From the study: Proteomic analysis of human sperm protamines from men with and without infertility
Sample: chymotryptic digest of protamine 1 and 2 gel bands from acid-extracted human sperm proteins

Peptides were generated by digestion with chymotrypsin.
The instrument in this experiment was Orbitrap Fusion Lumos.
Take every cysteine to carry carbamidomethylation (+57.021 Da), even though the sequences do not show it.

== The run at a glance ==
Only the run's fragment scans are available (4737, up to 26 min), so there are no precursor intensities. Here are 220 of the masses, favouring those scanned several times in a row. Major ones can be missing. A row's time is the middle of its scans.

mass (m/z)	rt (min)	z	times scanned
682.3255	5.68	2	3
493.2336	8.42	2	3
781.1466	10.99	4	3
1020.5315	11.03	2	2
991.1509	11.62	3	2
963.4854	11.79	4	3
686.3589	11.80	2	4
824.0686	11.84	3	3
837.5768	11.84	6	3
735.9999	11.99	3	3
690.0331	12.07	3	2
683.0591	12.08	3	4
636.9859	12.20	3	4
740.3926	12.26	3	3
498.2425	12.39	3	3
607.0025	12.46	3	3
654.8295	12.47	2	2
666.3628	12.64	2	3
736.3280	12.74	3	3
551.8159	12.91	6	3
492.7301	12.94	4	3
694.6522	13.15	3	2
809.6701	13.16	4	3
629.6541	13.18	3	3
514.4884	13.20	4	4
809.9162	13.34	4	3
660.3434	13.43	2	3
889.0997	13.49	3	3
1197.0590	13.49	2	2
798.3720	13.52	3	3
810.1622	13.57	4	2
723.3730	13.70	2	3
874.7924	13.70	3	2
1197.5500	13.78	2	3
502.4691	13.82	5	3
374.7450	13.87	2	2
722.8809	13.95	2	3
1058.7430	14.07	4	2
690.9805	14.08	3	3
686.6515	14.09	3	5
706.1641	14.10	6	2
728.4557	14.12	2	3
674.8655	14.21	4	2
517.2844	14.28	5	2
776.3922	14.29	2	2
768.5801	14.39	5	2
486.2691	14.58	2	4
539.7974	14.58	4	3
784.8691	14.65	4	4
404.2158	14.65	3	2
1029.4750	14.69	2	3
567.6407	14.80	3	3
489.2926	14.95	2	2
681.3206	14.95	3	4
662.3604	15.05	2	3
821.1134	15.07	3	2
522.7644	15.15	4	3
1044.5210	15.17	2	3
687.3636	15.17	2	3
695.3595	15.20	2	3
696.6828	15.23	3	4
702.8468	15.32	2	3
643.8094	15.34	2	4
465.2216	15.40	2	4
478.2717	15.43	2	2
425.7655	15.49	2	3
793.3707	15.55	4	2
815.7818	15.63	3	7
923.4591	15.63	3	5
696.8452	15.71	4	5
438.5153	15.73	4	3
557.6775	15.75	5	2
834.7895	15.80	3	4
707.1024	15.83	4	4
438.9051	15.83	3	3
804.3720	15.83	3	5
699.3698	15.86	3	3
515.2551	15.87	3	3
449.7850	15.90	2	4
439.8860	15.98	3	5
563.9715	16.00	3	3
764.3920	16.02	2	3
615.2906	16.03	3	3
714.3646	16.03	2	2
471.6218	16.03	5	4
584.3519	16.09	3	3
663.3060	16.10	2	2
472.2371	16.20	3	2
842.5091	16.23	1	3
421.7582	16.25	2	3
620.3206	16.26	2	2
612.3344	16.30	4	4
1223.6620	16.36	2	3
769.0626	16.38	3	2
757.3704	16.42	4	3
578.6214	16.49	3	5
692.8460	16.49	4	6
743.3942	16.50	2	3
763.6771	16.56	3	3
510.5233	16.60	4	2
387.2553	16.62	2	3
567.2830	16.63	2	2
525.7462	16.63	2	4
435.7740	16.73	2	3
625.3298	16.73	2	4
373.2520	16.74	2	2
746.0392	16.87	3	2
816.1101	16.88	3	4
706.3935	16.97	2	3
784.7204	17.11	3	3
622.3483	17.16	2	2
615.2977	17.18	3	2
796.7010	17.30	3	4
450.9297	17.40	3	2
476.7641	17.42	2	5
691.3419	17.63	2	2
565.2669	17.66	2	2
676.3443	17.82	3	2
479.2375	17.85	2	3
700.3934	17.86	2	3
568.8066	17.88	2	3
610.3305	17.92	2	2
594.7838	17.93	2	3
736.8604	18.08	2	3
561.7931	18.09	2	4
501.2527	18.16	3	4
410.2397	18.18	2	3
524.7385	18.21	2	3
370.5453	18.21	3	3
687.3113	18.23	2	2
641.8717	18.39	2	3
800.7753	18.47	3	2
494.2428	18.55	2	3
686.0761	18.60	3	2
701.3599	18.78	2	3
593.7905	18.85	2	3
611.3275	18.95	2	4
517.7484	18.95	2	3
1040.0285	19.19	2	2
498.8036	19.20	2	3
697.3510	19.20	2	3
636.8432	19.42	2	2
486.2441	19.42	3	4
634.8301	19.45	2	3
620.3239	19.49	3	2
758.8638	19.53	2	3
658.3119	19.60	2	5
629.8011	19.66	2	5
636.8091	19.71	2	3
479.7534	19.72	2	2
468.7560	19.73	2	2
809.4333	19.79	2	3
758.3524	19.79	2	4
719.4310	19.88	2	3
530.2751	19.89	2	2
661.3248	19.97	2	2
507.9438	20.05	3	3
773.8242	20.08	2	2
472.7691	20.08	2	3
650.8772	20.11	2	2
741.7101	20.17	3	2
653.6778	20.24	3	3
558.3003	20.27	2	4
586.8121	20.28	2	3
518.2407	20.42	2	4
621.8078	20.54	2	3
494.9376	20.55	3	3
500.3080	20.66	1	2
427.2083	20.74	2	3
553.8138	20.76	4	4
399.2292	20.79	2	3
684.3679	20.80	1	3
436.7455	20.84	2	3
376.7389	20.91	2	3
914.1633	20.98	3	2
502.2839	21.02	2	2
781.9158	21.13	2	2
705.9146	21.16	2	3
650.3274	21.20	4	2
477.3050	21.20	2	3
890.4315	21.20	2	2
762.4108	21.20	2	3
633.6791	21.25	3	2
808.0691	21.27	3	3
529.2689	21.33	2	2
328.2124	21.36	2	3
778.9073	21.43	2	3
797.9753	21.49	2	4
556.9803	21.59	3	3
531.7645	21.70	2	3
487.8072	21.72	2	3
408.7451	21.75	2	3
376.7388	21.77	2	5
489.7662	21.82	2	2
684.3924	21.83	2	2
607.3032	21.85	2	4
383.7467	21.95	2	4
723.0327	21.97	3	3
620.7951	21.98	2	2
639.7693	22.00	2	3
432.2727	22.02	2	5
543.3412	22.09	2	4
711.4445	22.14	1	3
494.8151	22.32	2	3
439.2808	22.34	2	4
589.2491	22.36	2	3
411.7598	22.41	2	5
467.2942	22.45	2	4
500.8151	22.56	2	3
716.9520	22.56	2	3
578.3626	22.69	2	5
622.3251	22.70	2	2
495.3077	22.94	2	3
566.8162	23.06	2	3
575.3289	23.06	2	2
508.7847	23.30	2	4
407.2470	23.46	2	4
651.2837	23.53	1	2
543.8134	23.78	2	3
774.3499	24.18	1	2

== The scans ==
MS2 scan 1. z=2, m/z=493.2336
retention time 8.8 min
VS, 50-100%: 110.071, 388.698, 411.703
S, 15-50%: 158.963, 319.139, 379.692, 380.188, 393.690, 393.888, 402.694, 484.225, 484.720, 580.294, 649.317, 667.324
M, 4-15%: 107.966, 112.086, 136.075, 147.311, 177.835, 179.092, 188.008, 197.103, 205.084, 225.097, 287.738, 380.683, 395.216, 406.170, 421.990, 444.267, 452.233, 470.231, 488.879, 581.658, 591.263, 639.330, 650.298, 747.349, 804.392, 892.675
Peptide call: RTHGQSHY (secure)
From: Protamine-2 (PRM2, P04554)
Peaks accounted for: 110.071 imm H | 402.694 b7++ | 667.324 b6 | 580.294 b5 | 319.139 y2 | 484.720 precursor-NH3++ | 393.690 b7-H2O++ | 649.317 b6-H2O | 484.225 precursor-H2O++ | 639.330 a6 | 136.075 imm Y | 197.103 internal SH-CO | 225.097 internal SH | 452.233 b4 | 804.392 b7 | 395.216 b3 | 406.170 y3 | 650.298 b6-NH3 | 112.086 imm R-NH3

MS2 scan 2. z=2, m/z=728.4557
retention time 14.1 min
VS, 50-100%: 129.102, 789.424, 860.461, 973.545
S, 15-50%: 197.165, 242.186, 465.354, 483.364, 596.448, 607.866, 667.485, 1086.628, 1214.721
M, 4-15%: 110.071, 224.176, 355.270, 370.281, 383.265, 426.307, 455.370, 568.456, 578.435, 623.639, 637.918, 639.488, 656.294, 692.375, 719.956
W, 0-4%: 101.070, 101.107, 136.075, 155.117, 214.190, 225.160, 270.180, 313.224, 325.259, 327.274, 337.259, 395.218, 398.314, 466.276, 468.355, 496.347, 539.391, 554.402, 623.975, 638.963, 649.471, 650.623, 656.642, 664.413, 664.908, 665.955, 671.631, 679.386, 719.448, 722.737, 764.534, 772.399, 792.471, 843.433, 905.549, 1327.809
Peptide call: KIKIIAPPERKY (secure)
From: Actin, alpha skeletal muscle (ACTA1, P68133) (or a close relative)
Peaks accounted for: 789.424 y6 | 973.545 y8 | 860.461 y7 | 1086.628 y9 | 667.485 b6 | 607.866 y10++ | 242.186 b2 | 483.364 b4 | 465.354 b4-H2O | 596.448 b5 | 1214.721 y10 | 370.281 b3 | 355.270 internal IKI | 426.307 internal KIIA | 455.370 a4 | 224.176 b2-H2O | 639.488 a6 | 568.456 a5 | 578.435 b5-H2O | 692.375 y5 | 637.918 b11++ | 772.399 y6-NH3 | 664.413 y11++ | 466.276 y3 | 649.471 b6-H2O | 1327.809 y11 | 214.190 a2 | 101.107 a1 | 719.448 precursor-H2O++ | 468.355 internal IKII | 395.218 y6++ | 136.075 imm Y | 843.433 y7-NH3 | 764.534 b7 | 225.160 b2-NH3

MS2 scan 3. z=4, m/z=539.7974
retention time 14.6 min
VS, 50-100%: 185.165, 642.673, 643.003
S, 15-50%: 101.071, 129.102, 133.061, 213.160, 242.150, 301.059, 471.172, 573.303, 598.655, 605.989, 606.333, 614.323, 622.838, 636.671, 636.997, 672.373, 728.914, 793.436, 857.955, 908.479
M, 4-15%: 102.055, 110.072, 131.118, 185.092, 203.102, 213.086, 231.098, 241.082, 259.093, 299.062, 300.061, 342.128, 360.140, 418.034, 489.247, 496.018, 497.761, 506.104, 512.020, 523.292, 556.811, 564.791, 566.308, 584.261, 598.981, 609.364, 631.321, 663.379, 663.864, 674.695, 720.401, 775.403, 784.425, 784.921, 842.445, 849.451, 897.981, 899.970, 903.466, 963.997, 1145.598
Peptide call: VLQTEELVVNKQQRETKN (secure)
From: Semenogelin-2 (SEMG2, Q02383)
Peaks accounted for: 185.165 a2 | 622.838 y10++ | 908.479 y15++ | 672.373 y11++ | 793.436 y13++ | 728.914 y12++ | 213.160 b2 | 857.955 y14++ | 573.303 y9++ | 101.071 imm Q | 605.989 y15+++ | 242.150 internal LQ | 614.323 y10-NH3++ | 133.061 y1 | 231.098 internal TE | 102.055 imm E | 203.102 internal TE-CO | 663.864 y11-NH3++ | 784.921 y13-NH3++ | 342.128 internal TEE-H2O | 564.791 y9-NH3++ | 259.093 internal EE | 720.401 y12-NH3++ | 899.970 y15-NH3++ | 849.451 y14-NH3++ | 903.466 y7 | 897.981 b15++ | 213.086 internal TE-H2O | 963.997 y16-NH3++ | 775.403 y6 | 241.082 internal EE-H2O | 1145.598 y9 | 784.425 y13-H2O++ | 360.140 internal TEE

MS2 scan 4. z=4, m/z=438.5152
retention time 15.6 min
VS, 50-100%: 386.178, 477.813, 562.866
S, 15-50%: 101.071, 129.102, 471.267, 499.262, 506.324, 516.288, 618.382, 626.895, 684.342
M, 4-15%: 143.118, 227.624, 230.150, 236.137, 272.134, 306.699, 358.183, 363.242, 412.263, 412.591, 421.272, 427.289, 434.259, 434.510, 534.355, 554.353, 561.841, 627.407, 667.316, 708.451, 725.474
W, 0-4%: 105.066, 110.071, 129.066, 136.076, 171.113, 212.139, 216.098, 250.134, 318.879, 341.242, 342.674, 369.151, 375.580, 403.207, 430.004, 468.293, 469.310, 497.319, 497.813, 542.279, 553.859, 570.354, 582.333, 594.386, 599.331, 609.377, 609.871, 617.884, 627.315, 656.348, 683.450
Peptide call: RDNIQGITKPAIRRL (secure)
From: Histone H4 (H4C1, P62805)
Peaks accounted for: 562.866 y10++ | 386.178 b3 | 477.813 y8++ | 499.262 b4 | 618.382 y11-NH3++ | 471.267 a4 | 626.895 y11++ | 684.342 b6 | 101.071 imm Q | 708.451 y6-NH3 | 363.242 y6++ | 534.355 y9++ | 427.289 y7++ | 230.150 internal TK | 358.183 a3 | 554.353 y10-NH3++ | 434.259 precursor-NH3++++ | 272.134 b2 | 143.118 internal GI-CO | 725.474 y6 | 667.316 b6-NH3 | 434.510 precursor-NH3++++ isotope | 250.134 b4++ | 342.674 b6++ | 369.151 b3-NH3 | 375.580 y10+++ | 553.859 y10-H2O++ | 627.315 b5 | 212.139 internal TK-H2O | 656.348 a6 | 617.884 y11-H2O++ | 594.386 internal PAIRR | 318.879 y8+++ | 171.113 internal GI

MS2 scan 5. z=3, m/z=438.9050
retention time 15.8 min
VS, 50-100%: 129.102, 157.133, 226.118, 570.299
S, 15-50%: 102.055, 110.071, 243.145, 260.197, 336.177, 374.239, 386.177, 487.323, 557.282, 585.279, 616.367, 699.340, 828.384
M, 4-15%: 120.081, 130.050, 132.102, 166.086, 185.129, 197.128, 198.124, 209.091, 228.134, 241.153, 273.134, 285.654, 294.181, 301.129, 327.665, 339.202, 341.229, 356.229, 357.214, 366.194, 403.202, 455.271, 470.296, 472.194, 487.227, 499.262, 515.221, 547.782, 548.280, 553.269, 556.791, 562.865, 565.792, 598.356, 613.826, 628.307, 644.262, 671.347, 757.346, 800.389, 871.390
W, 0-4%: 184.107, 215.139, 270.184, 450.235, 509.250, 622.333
Peptide call: AIRNDEELNKL (secure)
From: Histone H2A type 1-A (H2AC1, Q96QV6) (or a close relative)
Peaks accounted for: 157.133 a2 | 570.299 b5 | 102.055 imm E | 386.177 internal RND | 699.340 b6 | 260.197 y2 | 374.239 y3 | 487.323 y4 | 828.384 b7 | 243.145 internal NK | 557.282 y9-NH3++ | 616.367 y5 | 499.262 internal IRND | 515.221 internal RNDE | 357.214 y3-NH3 | 565.792 y9++ | 185.129 b2 | 285.654 b5++ | 341.229 b3 | 598.356 y5-H2O | 132.102 y1 | 455.271 b4 | 470.296 y4-NH3 | 553.269 b5-NH3 | 671.347 a6 | 228.134 internal LN | 556.791 y9-H2O++ | 356.229 y3-H2O | 800.389 a7 | 613.826 y10-NH3++ | 622.333 y10++

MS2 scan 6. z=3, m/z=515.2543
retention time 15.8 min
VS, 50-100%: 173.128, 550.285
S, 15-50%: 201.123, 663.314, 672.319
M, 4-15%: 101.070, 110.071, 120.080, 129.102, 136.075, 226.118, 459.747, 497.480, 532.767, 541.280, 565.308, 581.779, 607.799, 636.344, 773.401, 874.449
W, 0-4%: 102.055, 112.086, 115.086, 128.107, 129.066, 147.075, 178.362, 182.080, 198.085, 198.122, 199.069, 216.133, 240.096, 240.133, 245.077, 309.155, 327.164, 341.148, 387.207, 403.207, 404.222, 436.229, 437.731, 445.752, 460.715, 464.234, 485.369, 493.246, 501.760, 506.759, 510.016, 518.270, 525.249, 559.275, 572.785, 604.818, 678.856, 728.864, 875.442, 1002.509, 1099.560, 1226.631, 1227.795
Peptide call: SLEDPQTHANRIY (secure)
From: Heat shock protein HSP 90-alpha (HSP90AA1, P07900)
Peaks accounted for: 173.128 a2 | 550.285 y9++ | 672.319 y11++ | 201.123 b2 | 663.314 y11-H2O++ | 773.401 y6 | 874.449 y7 | 607.799 y10++ | 636.344 y5 | 226.118 internal PQ | 541.280 y9-H2O++ | 110.071 imm H | 565.308 y4 | 136.075 imm Y | 101.070 imm Q | 327.164 internal PQT | 1099.560 y9 | 1002.509 y8 | 501.760 y8++ | 198.122 internal PQ-CO | 728.864 y12++ | 493.246 y8-NH3++ | 437.731 y7++ | 182.080 y1 | 245.077 internal ED | 387.207 y6++ | 102.055 imm E | 341.148 internal DPQ | 112.086 imm R-NH3 | 309.155 internal PQT-H2O

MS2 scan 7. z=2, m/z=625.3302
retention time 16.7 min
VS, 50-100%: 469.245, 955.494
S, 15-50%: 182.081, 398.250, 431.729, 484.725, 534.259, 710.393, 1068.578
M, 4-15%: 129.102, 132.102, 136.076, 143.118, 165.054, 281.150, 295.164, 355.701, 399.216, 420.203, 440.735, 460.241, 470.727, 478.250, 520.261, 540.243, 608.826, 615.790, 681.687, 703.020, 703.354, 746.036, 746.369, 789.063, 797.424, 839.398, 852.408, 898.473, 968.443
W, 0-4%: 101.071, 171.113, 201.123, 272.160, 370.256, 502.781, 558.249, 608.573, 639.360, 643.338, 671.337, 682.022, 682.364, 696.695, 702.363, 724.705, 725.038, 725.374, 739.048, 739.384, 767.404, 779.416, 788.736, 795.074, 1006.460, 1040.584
Peptide call: RAAVPSGASTGIY (secure)
From: Beta-enolase (ENO3, P13929) (or a close relative)
Peaks accounted for: 955.494 b11 | 469.245 b11-H2O++ | 398.250 b4 | 182.081 y1 | 1068.578 b12 | 710.393 b8 | 898.473 b10 | 852.408 y9 | 797.424 b9 | 440.735 b10-H2O++ | 355.701 b8++ | 478.250 b11++ | 295.164 y2 | 136.076 imm Y | 399.216 b9++ | 143.118 internal AV-CO | 370.256 a4 | 171.113 internal AV | 1040.584 a12 | 639.360 b7 | 779.416 b9-H2O | 272.160 internal TGI

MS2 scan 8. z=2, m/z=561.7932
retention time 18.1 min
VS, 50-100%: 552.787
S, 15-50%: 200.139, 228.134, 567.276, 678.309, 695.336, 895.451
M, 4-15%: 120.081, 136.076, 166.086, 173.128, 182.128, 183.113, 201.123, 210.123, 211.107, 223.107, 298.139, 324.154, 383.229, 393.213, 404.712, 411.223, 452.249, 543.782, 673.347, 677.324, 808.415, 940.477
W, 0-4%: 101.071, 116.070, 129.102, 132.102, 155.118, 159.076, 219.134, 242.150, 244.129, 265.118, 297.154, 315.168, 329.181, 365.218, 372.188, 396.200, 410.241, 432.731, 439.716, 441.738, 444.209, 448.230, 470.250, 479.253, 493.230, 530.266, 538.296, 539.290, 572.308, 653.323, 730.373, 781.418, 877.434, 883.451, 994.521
Peptide call: QVSLQDKTGF (secure)
From: Chymotrypsinogen A (P00766, Bos taurus) (or a close relative), a common contaminant
Peaks accounted for: 552.787 precursor-H2O++ | 200.139 a2 | 895.451 y8 | 695.336 y6 | 567.276 y5 | 228.134 b2 | 678.309 y6-NH3 | 183.113 internal SL-H2O | 166.086 y1 | 223.107 y2 | 452.249 y4 | 210.123 b2-H2O | 173.128 internal SL-CO | 808.415 y7 | 201.123 internal SL | 411.223 b4-NH3 | 120.081 imm F | 298.139 b3-NH3 | 211.107 b2-NH3 | 940.477 b9-NH3 | 404.712 y7++ | 324.154 y3 | 677.324 y6-H2O | 101.071 a1 | 653.323 b6-H2O | 315.168 b3 | 297.154 b3-H2O | 470.250 b9-H2O++ | 372.188 internal QDK | 329.181 internal SLQ | 781.418 b7-H2O | 883.451 b8-NH3 | 444.209 internal SLQD | 448.230 y8++ | 538.296 b5-H2O | 439.716 y8-NH3++ | 441.738 b8-H2O++ | 479.253 b9++ | 242.150 internal LQ | 877.434 y8-H2O | 244.129 internal DK | 994.521 y9 | 410.241 b4-H2O | 396.200 y7-NH3++ | 159.076 internal TG

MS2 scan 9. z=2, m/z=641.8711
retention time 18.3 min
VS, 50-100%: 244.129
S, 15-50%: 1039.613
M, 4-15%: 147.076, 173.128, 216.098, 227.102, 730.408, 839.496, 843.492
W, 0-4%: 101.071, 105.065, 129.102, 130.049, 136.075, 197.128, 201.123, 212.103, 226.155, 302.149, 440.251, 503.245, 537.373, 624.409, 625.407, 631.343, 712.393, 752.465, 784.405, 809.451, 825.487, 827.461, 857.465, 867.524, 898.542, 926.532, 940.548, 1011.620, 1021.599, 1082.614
Peptide call: SLSQSKVLPVPQ (secure)
From: Beta-casein (CSN2, P02666, Bos taurus), a common contaminant
Peaks accounted for: 244.129 y2 | 1039.613 b10 | 147.076 y1 | 843.492 b8 | 730.408 b7 | 173.128 a2 | 227.102 y2-NH3 | 216.098 internal SQ | 201.123 b2 | 1011.620 a10 | 1021.599 b10-H2O | 712.393 b7-H2O | 440.251 y4 | 940.548 b9 | 631.343 b6 | 503.245 b5 | 101.071 imm Q | 825.487 b8-H2O | 1082.614 y10 | 867.524 y8 | 130.049 y1-NH3 | 197.128 internal PV

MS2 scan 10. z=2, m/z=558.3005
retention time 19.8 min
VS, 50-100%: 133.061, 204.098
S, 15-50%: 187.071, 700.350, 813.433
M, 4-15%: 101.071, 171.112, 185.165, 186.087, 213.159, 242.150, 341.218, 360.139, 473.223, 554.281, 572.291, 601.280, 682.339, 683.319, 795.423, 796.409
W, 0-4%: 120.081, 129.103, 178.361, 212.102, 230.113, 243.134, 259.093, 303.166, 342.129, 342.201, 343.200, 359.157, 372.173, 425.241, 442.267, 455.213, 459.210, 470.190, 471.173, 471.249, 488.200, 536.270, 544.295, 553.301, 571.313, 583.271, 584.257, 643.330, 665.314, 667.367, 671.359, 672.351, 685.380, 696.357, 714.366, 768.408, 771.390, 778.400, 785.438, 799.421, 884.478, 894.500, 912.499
Peptide call: VLQTEELVAN (secure)
From: Semenogelin-1 (SEMG1, P04279)
Peaks accounted for: 133.061 y1 | 204.098 y2 | 187.071 y2-NH3 | 700.350 b6 | 813.433 b7 | 185.165 a2 | 795.423 b7-H2O | 473.223 internal TEEL | 213.159 b2 | 682.339 b6-H2O | 554.281 b5-NH3 | 796.409 b7-NH3 | 360.139 internal TEE | 341.218 b3 | 171.112 internal VA | 101.071 imm Q | 242.150 internal LQ | 186.087 y2-H2O | 683.319 b6-NH3 | 785.438 a7 | 303.166 y3 | 912.499 b8 | 488.200 internal QTEE | 894.500 b8-H2O | 342.201 internal ELV | 425.241 b4-NH3 | 571.313 b5 | 372.173 internal EEL | 553.301 b5-H2O | 442.267 b4 | 243.134 internal EL | 343.200 internal LQT | 212.102 internal QT-H2O | 672.351 a6 | 230.113 internal QT | 359.157 internal QTE | 342.129 internal TEE-H2O | 259.093 internal EE

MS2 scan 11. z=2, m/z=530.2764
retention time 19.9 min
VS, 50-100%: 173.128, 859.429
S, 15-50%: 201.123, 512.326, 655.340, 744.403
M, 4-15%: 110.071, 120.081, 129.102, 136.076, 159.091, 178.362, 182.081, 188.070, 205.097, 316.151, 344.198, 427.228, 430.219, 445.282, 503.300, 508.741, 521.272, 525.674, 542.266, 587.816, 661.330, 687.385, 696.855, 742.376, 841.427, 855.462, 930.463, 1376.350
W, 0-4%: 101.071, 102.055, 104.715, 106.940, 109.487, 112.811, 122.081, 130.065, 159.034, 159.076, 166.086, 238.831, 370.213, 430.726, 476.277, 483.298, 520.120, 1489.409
Peptide call: TVDGPSGKLW (secure)
From: Glyceraldehyde-3-phosphate dehydrogenase (GAPDH, P04406)
Peaks accounted for: 173.128 a2 | 859.429 y8 | 201.123 b2 | 744.403 y7 | 316.151 b3 | 687.385 y6 | 205.097 y1 | 159.091 imm W | 521.272 precursor-H2O++ | 855.462 b9 | 841.427 y8-H2O | 742.376 b8 | 430.219 y8++ | 344.198 y6++ | 503.300 y4

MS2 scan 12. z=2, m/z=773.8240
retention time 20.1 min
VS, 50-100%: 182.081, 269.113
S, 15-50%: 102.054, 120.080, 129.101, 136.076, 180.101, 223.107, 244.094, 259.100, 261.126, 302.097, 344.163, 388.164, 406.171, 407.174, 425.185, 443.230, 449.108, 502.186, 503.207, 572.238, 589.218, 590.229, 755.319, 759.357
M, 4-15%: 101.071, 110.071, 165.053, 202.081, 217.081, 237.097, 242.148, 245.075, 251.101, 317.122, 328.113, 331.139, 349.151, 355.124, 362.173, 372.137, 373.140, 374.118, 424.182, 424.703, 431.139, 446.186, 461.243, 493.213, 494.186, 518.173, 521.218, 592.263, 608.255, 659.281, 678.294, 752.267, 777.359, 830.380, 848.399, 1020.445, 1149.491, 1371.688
Peptide call: IM[+15.9949]TVGCVAGDEESY (secure)
From: Creatine kinase M-type (CKM, P06732) (or a close relative)
Peaks accounted for: 182.081 y1 | 269.113 y2 | 136.076 imm Y | 344.163 b3-H2O | 388.164 internal GCVA | 302.097 internal GDE | 261.126 b2 | 443.230 b4-H2O | 102.054 imm E | 759.357 b7-H2O | 244.094 internal AGD | 374.118 internal DEE | 362.173 b3 | 777.359 b7 | 251.101 y2-H2O | 830.380 b8-H2O | 678.294 b6 | 461.243 b4 | 752.267 y7-H2O | 1020.445 b10 | 848.399 b8 | 1149.491 b11 | 431.139 internal GDEE

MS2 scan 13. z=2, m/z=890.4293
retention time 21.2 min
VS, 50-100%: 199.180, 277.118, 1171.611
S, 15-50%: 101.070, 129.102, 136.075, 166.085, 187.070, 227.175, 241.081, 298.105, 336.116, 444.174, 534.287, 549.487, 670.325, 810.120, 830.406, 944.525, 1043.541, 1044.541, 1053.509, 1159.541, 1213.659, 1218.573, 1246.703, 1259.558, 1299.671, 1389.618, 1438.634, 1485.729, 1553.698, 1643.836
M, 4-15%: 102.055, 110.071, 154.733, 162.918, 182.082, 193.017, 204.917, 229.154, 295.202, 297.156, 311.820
Peptide call: LIDGYPREVQQGEEF (secure)
From: Adenylate kinase isoenzyme 1 (AK1, P00568)
Peaks accounted for: 199.180 a2 | 277.118 y2-H2O | 1171.611 b10 | 1218.573 y10 | 166.085 y1 | 1553.698 y13 | 136.075 imm Y | 187.070 internal GE | 1299.671 b11 | 227.175 b2 | 336.116 internal DGY | 1485.729 b13 | 101.070 imm Q | 1044.541 b9 isotope | 1043.541 b9 | 670.325 b12-NH3++ | 444.174 internal QGEE | 1438.634 y12 | 102.055 imm E

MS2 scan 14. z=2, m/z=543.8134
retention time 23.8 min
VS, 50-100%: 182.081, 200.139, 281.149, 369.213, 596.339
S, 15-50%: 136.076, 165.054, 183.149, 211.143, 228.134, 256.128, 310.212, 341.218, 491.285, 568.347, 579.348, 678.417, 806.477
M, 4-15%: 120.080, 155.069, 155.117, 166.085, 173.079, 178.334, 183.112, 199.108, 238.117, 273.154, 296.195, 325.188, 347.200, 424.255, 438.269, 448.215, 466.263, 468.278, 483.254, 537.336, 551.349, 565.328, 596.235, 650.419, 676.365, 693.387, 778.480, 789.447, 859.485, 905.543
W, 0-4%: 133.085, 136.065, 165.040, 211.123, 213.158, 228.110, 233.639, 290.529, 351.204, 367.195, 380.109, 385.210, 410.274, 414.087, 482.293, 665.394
Peptide call: NLPTGIPIVY (secure)
From: Phosphoglycerate mutase 2 (PGAM2, P15259) (or a close relative)
Peaks accounted for: 200.139 a2 | 182.081 y1 | 596.339 b6 | 281.149 y2 | 369.213 internal LPTG | 211.143 internal LP | 491.285 y4 | 579.348 internal PTGIPI | 136.076 imm Y | 310.212 internal PIV | 228.134 b2 | 806.477 b8 | 183.149 internal LP-CO | 568.347 a6 | 256.128 internal PTG | 693.387 b7 | 483.254 b5 | 325.188 b3 | 466.263 internal PTGIP | 859.485 y8 | 238.117 internal PTG-H2O | 778.480 a8 | 789.447 b8-NH3 | 199.108 internal PT | 905.543 b9 | 676.365 b7-NH3 | 665.394 a7 | 213.158 internal IV

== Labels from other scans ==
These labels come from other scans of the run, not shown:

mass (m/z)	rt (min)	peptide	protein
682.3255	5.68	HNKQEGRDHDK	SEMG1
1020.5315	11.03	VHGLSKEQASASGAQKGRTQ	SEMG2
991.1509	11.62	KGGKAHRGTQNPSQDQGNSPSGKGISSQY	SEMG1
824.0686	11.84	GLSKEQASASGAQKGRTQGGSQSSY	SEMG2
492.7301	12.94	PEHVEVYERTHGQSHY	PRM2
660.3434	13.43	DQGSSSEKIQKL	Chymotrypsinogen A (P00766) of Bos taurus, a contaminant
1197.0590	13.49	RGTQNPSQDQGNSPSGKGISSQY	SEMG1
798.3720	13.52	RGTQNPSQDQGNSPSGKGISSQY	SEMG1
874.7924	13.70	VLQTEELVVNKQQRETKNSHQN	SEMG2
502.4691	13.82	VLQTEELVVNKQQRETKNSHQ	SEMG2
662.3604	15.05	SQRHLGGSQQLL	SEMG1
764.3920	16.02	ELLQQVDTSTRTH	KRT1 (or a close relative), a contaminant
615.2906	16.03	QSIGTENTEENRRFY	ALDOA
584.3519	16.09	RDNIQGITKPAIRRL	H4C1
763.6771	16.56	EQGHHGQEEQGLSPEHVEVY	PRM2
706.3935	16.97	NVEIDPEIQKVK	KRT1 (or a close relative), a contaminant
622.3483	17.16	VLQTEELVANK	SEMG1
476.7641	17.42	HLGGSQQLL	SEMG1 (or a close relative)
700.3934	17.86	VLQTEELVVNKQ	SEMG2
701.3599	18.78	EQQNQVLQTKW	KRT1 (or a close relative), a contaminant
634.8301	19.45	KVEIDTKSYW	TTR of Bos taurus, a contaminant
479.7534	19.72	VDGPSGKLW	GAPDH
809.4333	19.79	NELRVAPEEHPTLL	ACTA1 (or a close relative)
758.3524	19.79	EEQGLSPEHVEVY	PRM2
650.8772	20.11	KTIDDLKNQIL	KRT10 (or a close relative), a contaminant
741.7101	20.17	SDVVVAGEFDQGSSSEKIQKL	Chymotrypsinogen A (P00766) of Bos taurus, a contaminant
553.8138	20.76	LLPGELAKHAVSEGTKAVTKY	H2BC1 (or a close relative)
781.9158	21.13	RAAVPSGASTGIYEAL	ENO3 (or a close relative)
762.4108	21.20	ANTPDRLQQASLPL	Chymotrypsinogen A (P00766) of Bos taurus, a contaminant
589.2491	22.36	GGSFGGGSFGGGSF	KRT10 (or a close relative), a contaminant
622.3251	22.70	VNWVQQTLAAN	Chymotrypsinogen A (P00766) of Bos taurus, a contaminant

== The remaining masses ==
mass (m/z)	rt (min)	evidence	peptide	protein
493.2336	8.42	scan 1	RTHGQSHY	PRM2
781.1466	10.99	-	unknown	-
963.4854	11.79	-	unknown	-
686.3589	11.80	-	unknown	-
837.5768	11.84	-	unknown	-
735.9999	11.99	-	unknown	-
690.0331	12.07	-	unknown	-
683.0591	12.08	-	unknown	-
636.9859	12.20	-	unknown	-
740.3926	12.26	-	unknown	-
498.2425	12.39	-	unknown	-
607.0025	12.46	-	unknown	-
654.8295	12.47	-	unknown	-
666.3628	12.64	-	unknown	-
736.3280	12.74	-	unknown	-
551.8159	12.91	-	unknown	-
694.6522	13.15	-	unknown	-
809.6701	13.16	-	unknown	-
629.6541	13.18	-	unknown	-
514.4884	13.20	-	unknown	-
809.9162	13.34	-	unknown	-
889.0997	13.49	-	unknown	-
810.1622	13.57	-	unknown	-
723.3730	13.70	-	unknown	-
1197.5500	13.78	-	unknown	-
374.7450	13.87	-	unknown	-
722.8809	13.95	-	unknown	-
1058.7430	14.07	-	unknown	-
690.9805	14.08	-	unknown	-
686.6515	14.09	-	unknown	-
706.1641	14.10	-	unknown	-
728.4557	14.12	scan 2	KIKIIAPPERKY	ACTA1 (or a close relative)
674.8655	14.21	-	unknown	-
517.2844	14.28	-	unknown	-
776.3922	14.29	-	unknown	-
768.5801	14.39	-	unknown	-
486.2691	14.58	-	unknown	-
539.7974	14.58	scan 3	VLQTEELVVNKQQRETKN	SEMG2
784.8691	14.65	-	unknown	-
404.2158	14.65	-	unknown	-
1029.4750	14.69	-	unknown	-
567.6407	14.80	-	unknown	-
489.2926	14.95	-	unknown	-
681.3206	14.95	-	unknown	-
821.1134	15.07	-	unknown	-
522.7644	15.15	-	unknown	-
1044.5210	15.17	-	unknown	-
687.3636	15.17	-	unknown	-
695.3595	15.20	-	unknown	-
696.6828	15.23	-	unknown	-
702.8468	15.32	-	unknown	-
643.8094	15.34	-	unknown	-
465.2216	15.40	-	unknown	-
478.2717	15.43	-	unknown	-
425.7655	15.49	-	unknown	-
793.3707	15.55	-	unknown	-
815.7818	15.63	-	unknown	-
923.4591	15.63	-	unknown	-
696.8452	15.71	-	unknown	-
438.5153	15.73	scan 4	RDNIQGITKPAIRRL	H4C1
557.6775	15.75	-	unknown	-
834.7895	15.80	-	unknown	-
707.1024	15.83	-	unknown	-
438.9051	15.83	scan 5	AIRNDEELNKL	H2AC1 (or a close relative)
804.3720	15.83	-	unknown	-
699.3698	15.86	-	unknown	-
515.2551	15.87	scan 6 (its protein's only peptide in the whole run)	SLEDPQTHANRIY	HSP90AA1 (rests on one peptide)
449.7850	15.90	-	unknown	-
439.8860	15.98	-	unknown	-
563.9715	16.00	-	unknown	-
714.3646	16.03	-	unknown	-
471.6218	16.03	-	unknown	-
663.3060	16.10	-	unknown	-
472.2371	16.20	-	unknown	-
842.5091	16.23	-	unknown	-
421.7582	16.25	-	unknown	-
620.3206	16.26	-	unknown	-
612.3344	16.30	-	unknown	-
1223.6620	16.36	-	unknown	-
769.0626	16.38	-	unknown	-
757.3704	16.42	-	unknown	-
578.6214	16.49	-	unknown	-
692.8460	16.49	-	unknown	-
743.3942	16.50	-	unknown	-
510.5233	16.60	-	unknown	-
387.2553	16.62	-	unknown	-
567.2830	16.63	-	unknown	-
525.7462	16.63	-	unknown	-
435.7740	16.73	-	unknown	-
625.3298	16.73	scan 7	RAAVPSGASTGIY	ENO3 (or a close relative)
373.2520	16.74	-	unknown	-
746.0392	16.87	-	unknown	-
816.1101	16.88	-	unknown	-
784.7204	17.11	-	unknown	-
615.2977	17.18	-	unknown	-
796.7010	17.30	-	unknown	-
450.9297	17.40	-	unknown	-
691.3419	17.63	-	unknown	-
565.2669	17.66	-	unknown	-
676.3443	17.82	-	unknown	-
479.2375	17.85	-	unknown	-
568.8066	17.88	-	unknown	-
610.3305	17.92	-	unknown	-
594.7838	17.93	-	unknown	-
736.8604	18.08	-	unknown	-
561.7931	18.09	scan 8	QVSLQDKTGF	Chymotrypsinogen A (P00766) of Bos taurus (or a close relative), a contaminant
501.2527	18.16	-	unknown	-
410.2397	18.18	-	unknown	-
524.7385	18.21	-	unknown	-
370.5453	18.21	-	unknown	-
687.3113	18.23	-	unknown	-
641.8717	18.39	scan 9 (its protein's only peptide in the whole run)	SLSQSKVLPVPQ	CSN2 of Bos taurus, a contaminant (rests on one peptide)
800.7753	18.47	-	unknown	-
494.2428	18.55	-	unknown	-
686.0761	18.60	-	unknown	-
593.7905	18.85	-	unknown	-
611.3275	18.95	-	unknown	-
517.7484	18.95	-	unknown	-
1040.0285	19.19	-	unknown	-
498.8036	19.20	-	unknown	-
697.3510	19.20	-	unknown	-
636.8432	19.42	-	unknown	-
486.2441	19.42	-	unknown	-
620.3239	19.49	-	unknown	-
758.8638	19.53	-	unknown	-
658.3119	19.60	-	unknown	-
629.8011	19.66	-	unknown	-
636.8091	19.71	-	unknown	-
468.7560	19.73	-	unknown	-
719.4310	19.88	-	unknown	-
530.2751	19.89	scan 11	TVDGPSGKLW	GAPDH
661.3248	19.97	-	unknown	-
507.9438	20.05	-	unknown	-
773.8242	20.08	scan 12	IM[+15.9949]TVGCVAGDEESY	CKM (or a close relative)
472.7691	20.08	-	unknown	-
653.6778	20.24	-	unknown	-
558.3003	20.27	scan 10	VLQTEELVAN	SEMG1
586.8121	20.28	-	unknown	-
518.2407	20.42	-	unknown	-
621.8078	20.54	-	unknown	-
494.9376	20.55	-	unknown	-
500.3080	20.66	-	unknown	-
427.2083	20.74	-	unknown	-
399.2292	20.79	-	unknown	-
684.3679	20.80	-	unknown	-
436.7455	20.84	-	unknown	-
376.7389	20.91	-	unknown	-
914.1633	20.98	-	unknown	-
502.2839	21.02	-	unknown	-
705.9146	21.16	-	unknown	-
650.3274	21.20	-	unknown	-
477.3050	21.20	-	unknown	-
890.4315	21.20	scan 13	LIDGYPREVQQGEEF	AK1
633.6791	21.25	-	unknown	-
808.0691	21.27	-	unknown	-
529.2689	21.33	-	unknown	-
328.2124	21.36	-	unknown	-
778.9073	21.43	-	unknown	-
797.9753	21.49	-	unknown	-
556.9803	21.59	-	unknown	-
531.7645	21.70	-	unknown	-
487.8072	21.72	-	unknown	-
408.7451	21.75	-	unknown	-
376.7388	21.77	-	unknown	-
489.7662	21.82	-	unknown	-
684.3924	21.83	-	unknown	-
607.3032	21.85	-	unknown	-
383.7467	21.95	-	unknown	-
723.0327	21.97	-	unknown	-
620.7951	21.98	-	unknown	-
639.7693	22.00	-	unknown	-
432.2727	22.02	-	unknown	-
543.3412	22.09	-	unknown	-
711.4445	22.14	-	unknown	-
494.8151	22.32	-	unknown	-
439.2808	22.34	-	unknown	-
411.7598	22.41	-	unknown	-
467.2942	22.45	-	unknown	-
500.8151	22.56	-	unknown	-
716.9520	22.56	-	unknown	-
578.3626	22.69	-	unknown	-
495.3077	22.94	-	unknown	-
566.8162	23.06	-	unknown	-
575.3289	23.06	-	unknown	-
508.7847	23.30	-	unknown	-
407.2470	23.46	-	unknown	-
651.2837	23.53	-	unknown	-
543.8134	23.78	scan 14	NLPTGIPIVY	PGAM2 (or a close relative)
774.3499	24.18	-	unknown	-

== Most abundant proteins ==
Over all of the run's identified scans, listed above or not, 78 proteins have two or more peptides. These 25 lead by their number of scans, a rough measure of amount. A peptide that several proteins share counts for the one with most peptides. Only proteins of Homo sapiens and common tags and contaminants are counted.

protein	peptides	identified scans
Semenogelin-1 (SEMG1, P04279)	104	260
Semenogelin-2 (SEMG2, Q02383)	55	126
Protamine-2 (PRM2, P04554)	35	89
Chymotrypsinogen A (P00766, Bos taurus), a common contaminant	41	62
Keratin, type II cytoskeletal 1 (KRT1, P04264), a common contaminant	35	50
Myosin-1 (MYH1, P12882)	29	48
Fructose-bisphosphate aldolase A (ALDOA, P04075)	21	39
Keratin, type I cytoskeletal 10 (KRT10, P13645), a common contaminant	27	37
Histone H2A type 1-A (H2AC1, Q96QV6)	21	36
Histone H2B type 1-A (H2BC1, Q96A08)	14	27
Actin, alpha skeletal muscle (ACTA1, P68133)	12	27
Beta-enolase (ENO3, P13929)	11	22
Glyceraldehyde-3-phosphate dehydrogenase (GAPDH, P04406)	13	21
Histone H3.1 (H3C1, P68431) (or a close relative)	10	20
Histone H4 (H4C1, P62805)	8	18
Keratin, type I cytoskeletal 9 (KRT9, P35527), a common contaminant	16	17
Phosphoglycerate mutase 2 (PGAM2, P15259)	6	16
Keratin, type II cytoskeletal 2 epidermal (KRT2, P35908), a common contaminant	11	15
Creatine kinase M-type (CKM, P06732)	10	15
Histone H2A type 1-C (H2AC6, Q93077) (or a close relative)	6	12
Titin (TTN, Q8WZ42)	8	11
Myosin regulatory light chain 11 (MYL11, Q96A32)	8	11
Cytochrome c (CYCS, P99999)	6	11
Tropomyosin alpha-1 chain (TPM1, P09493)	9	10
Nebulin (NEB, P20929)	8	10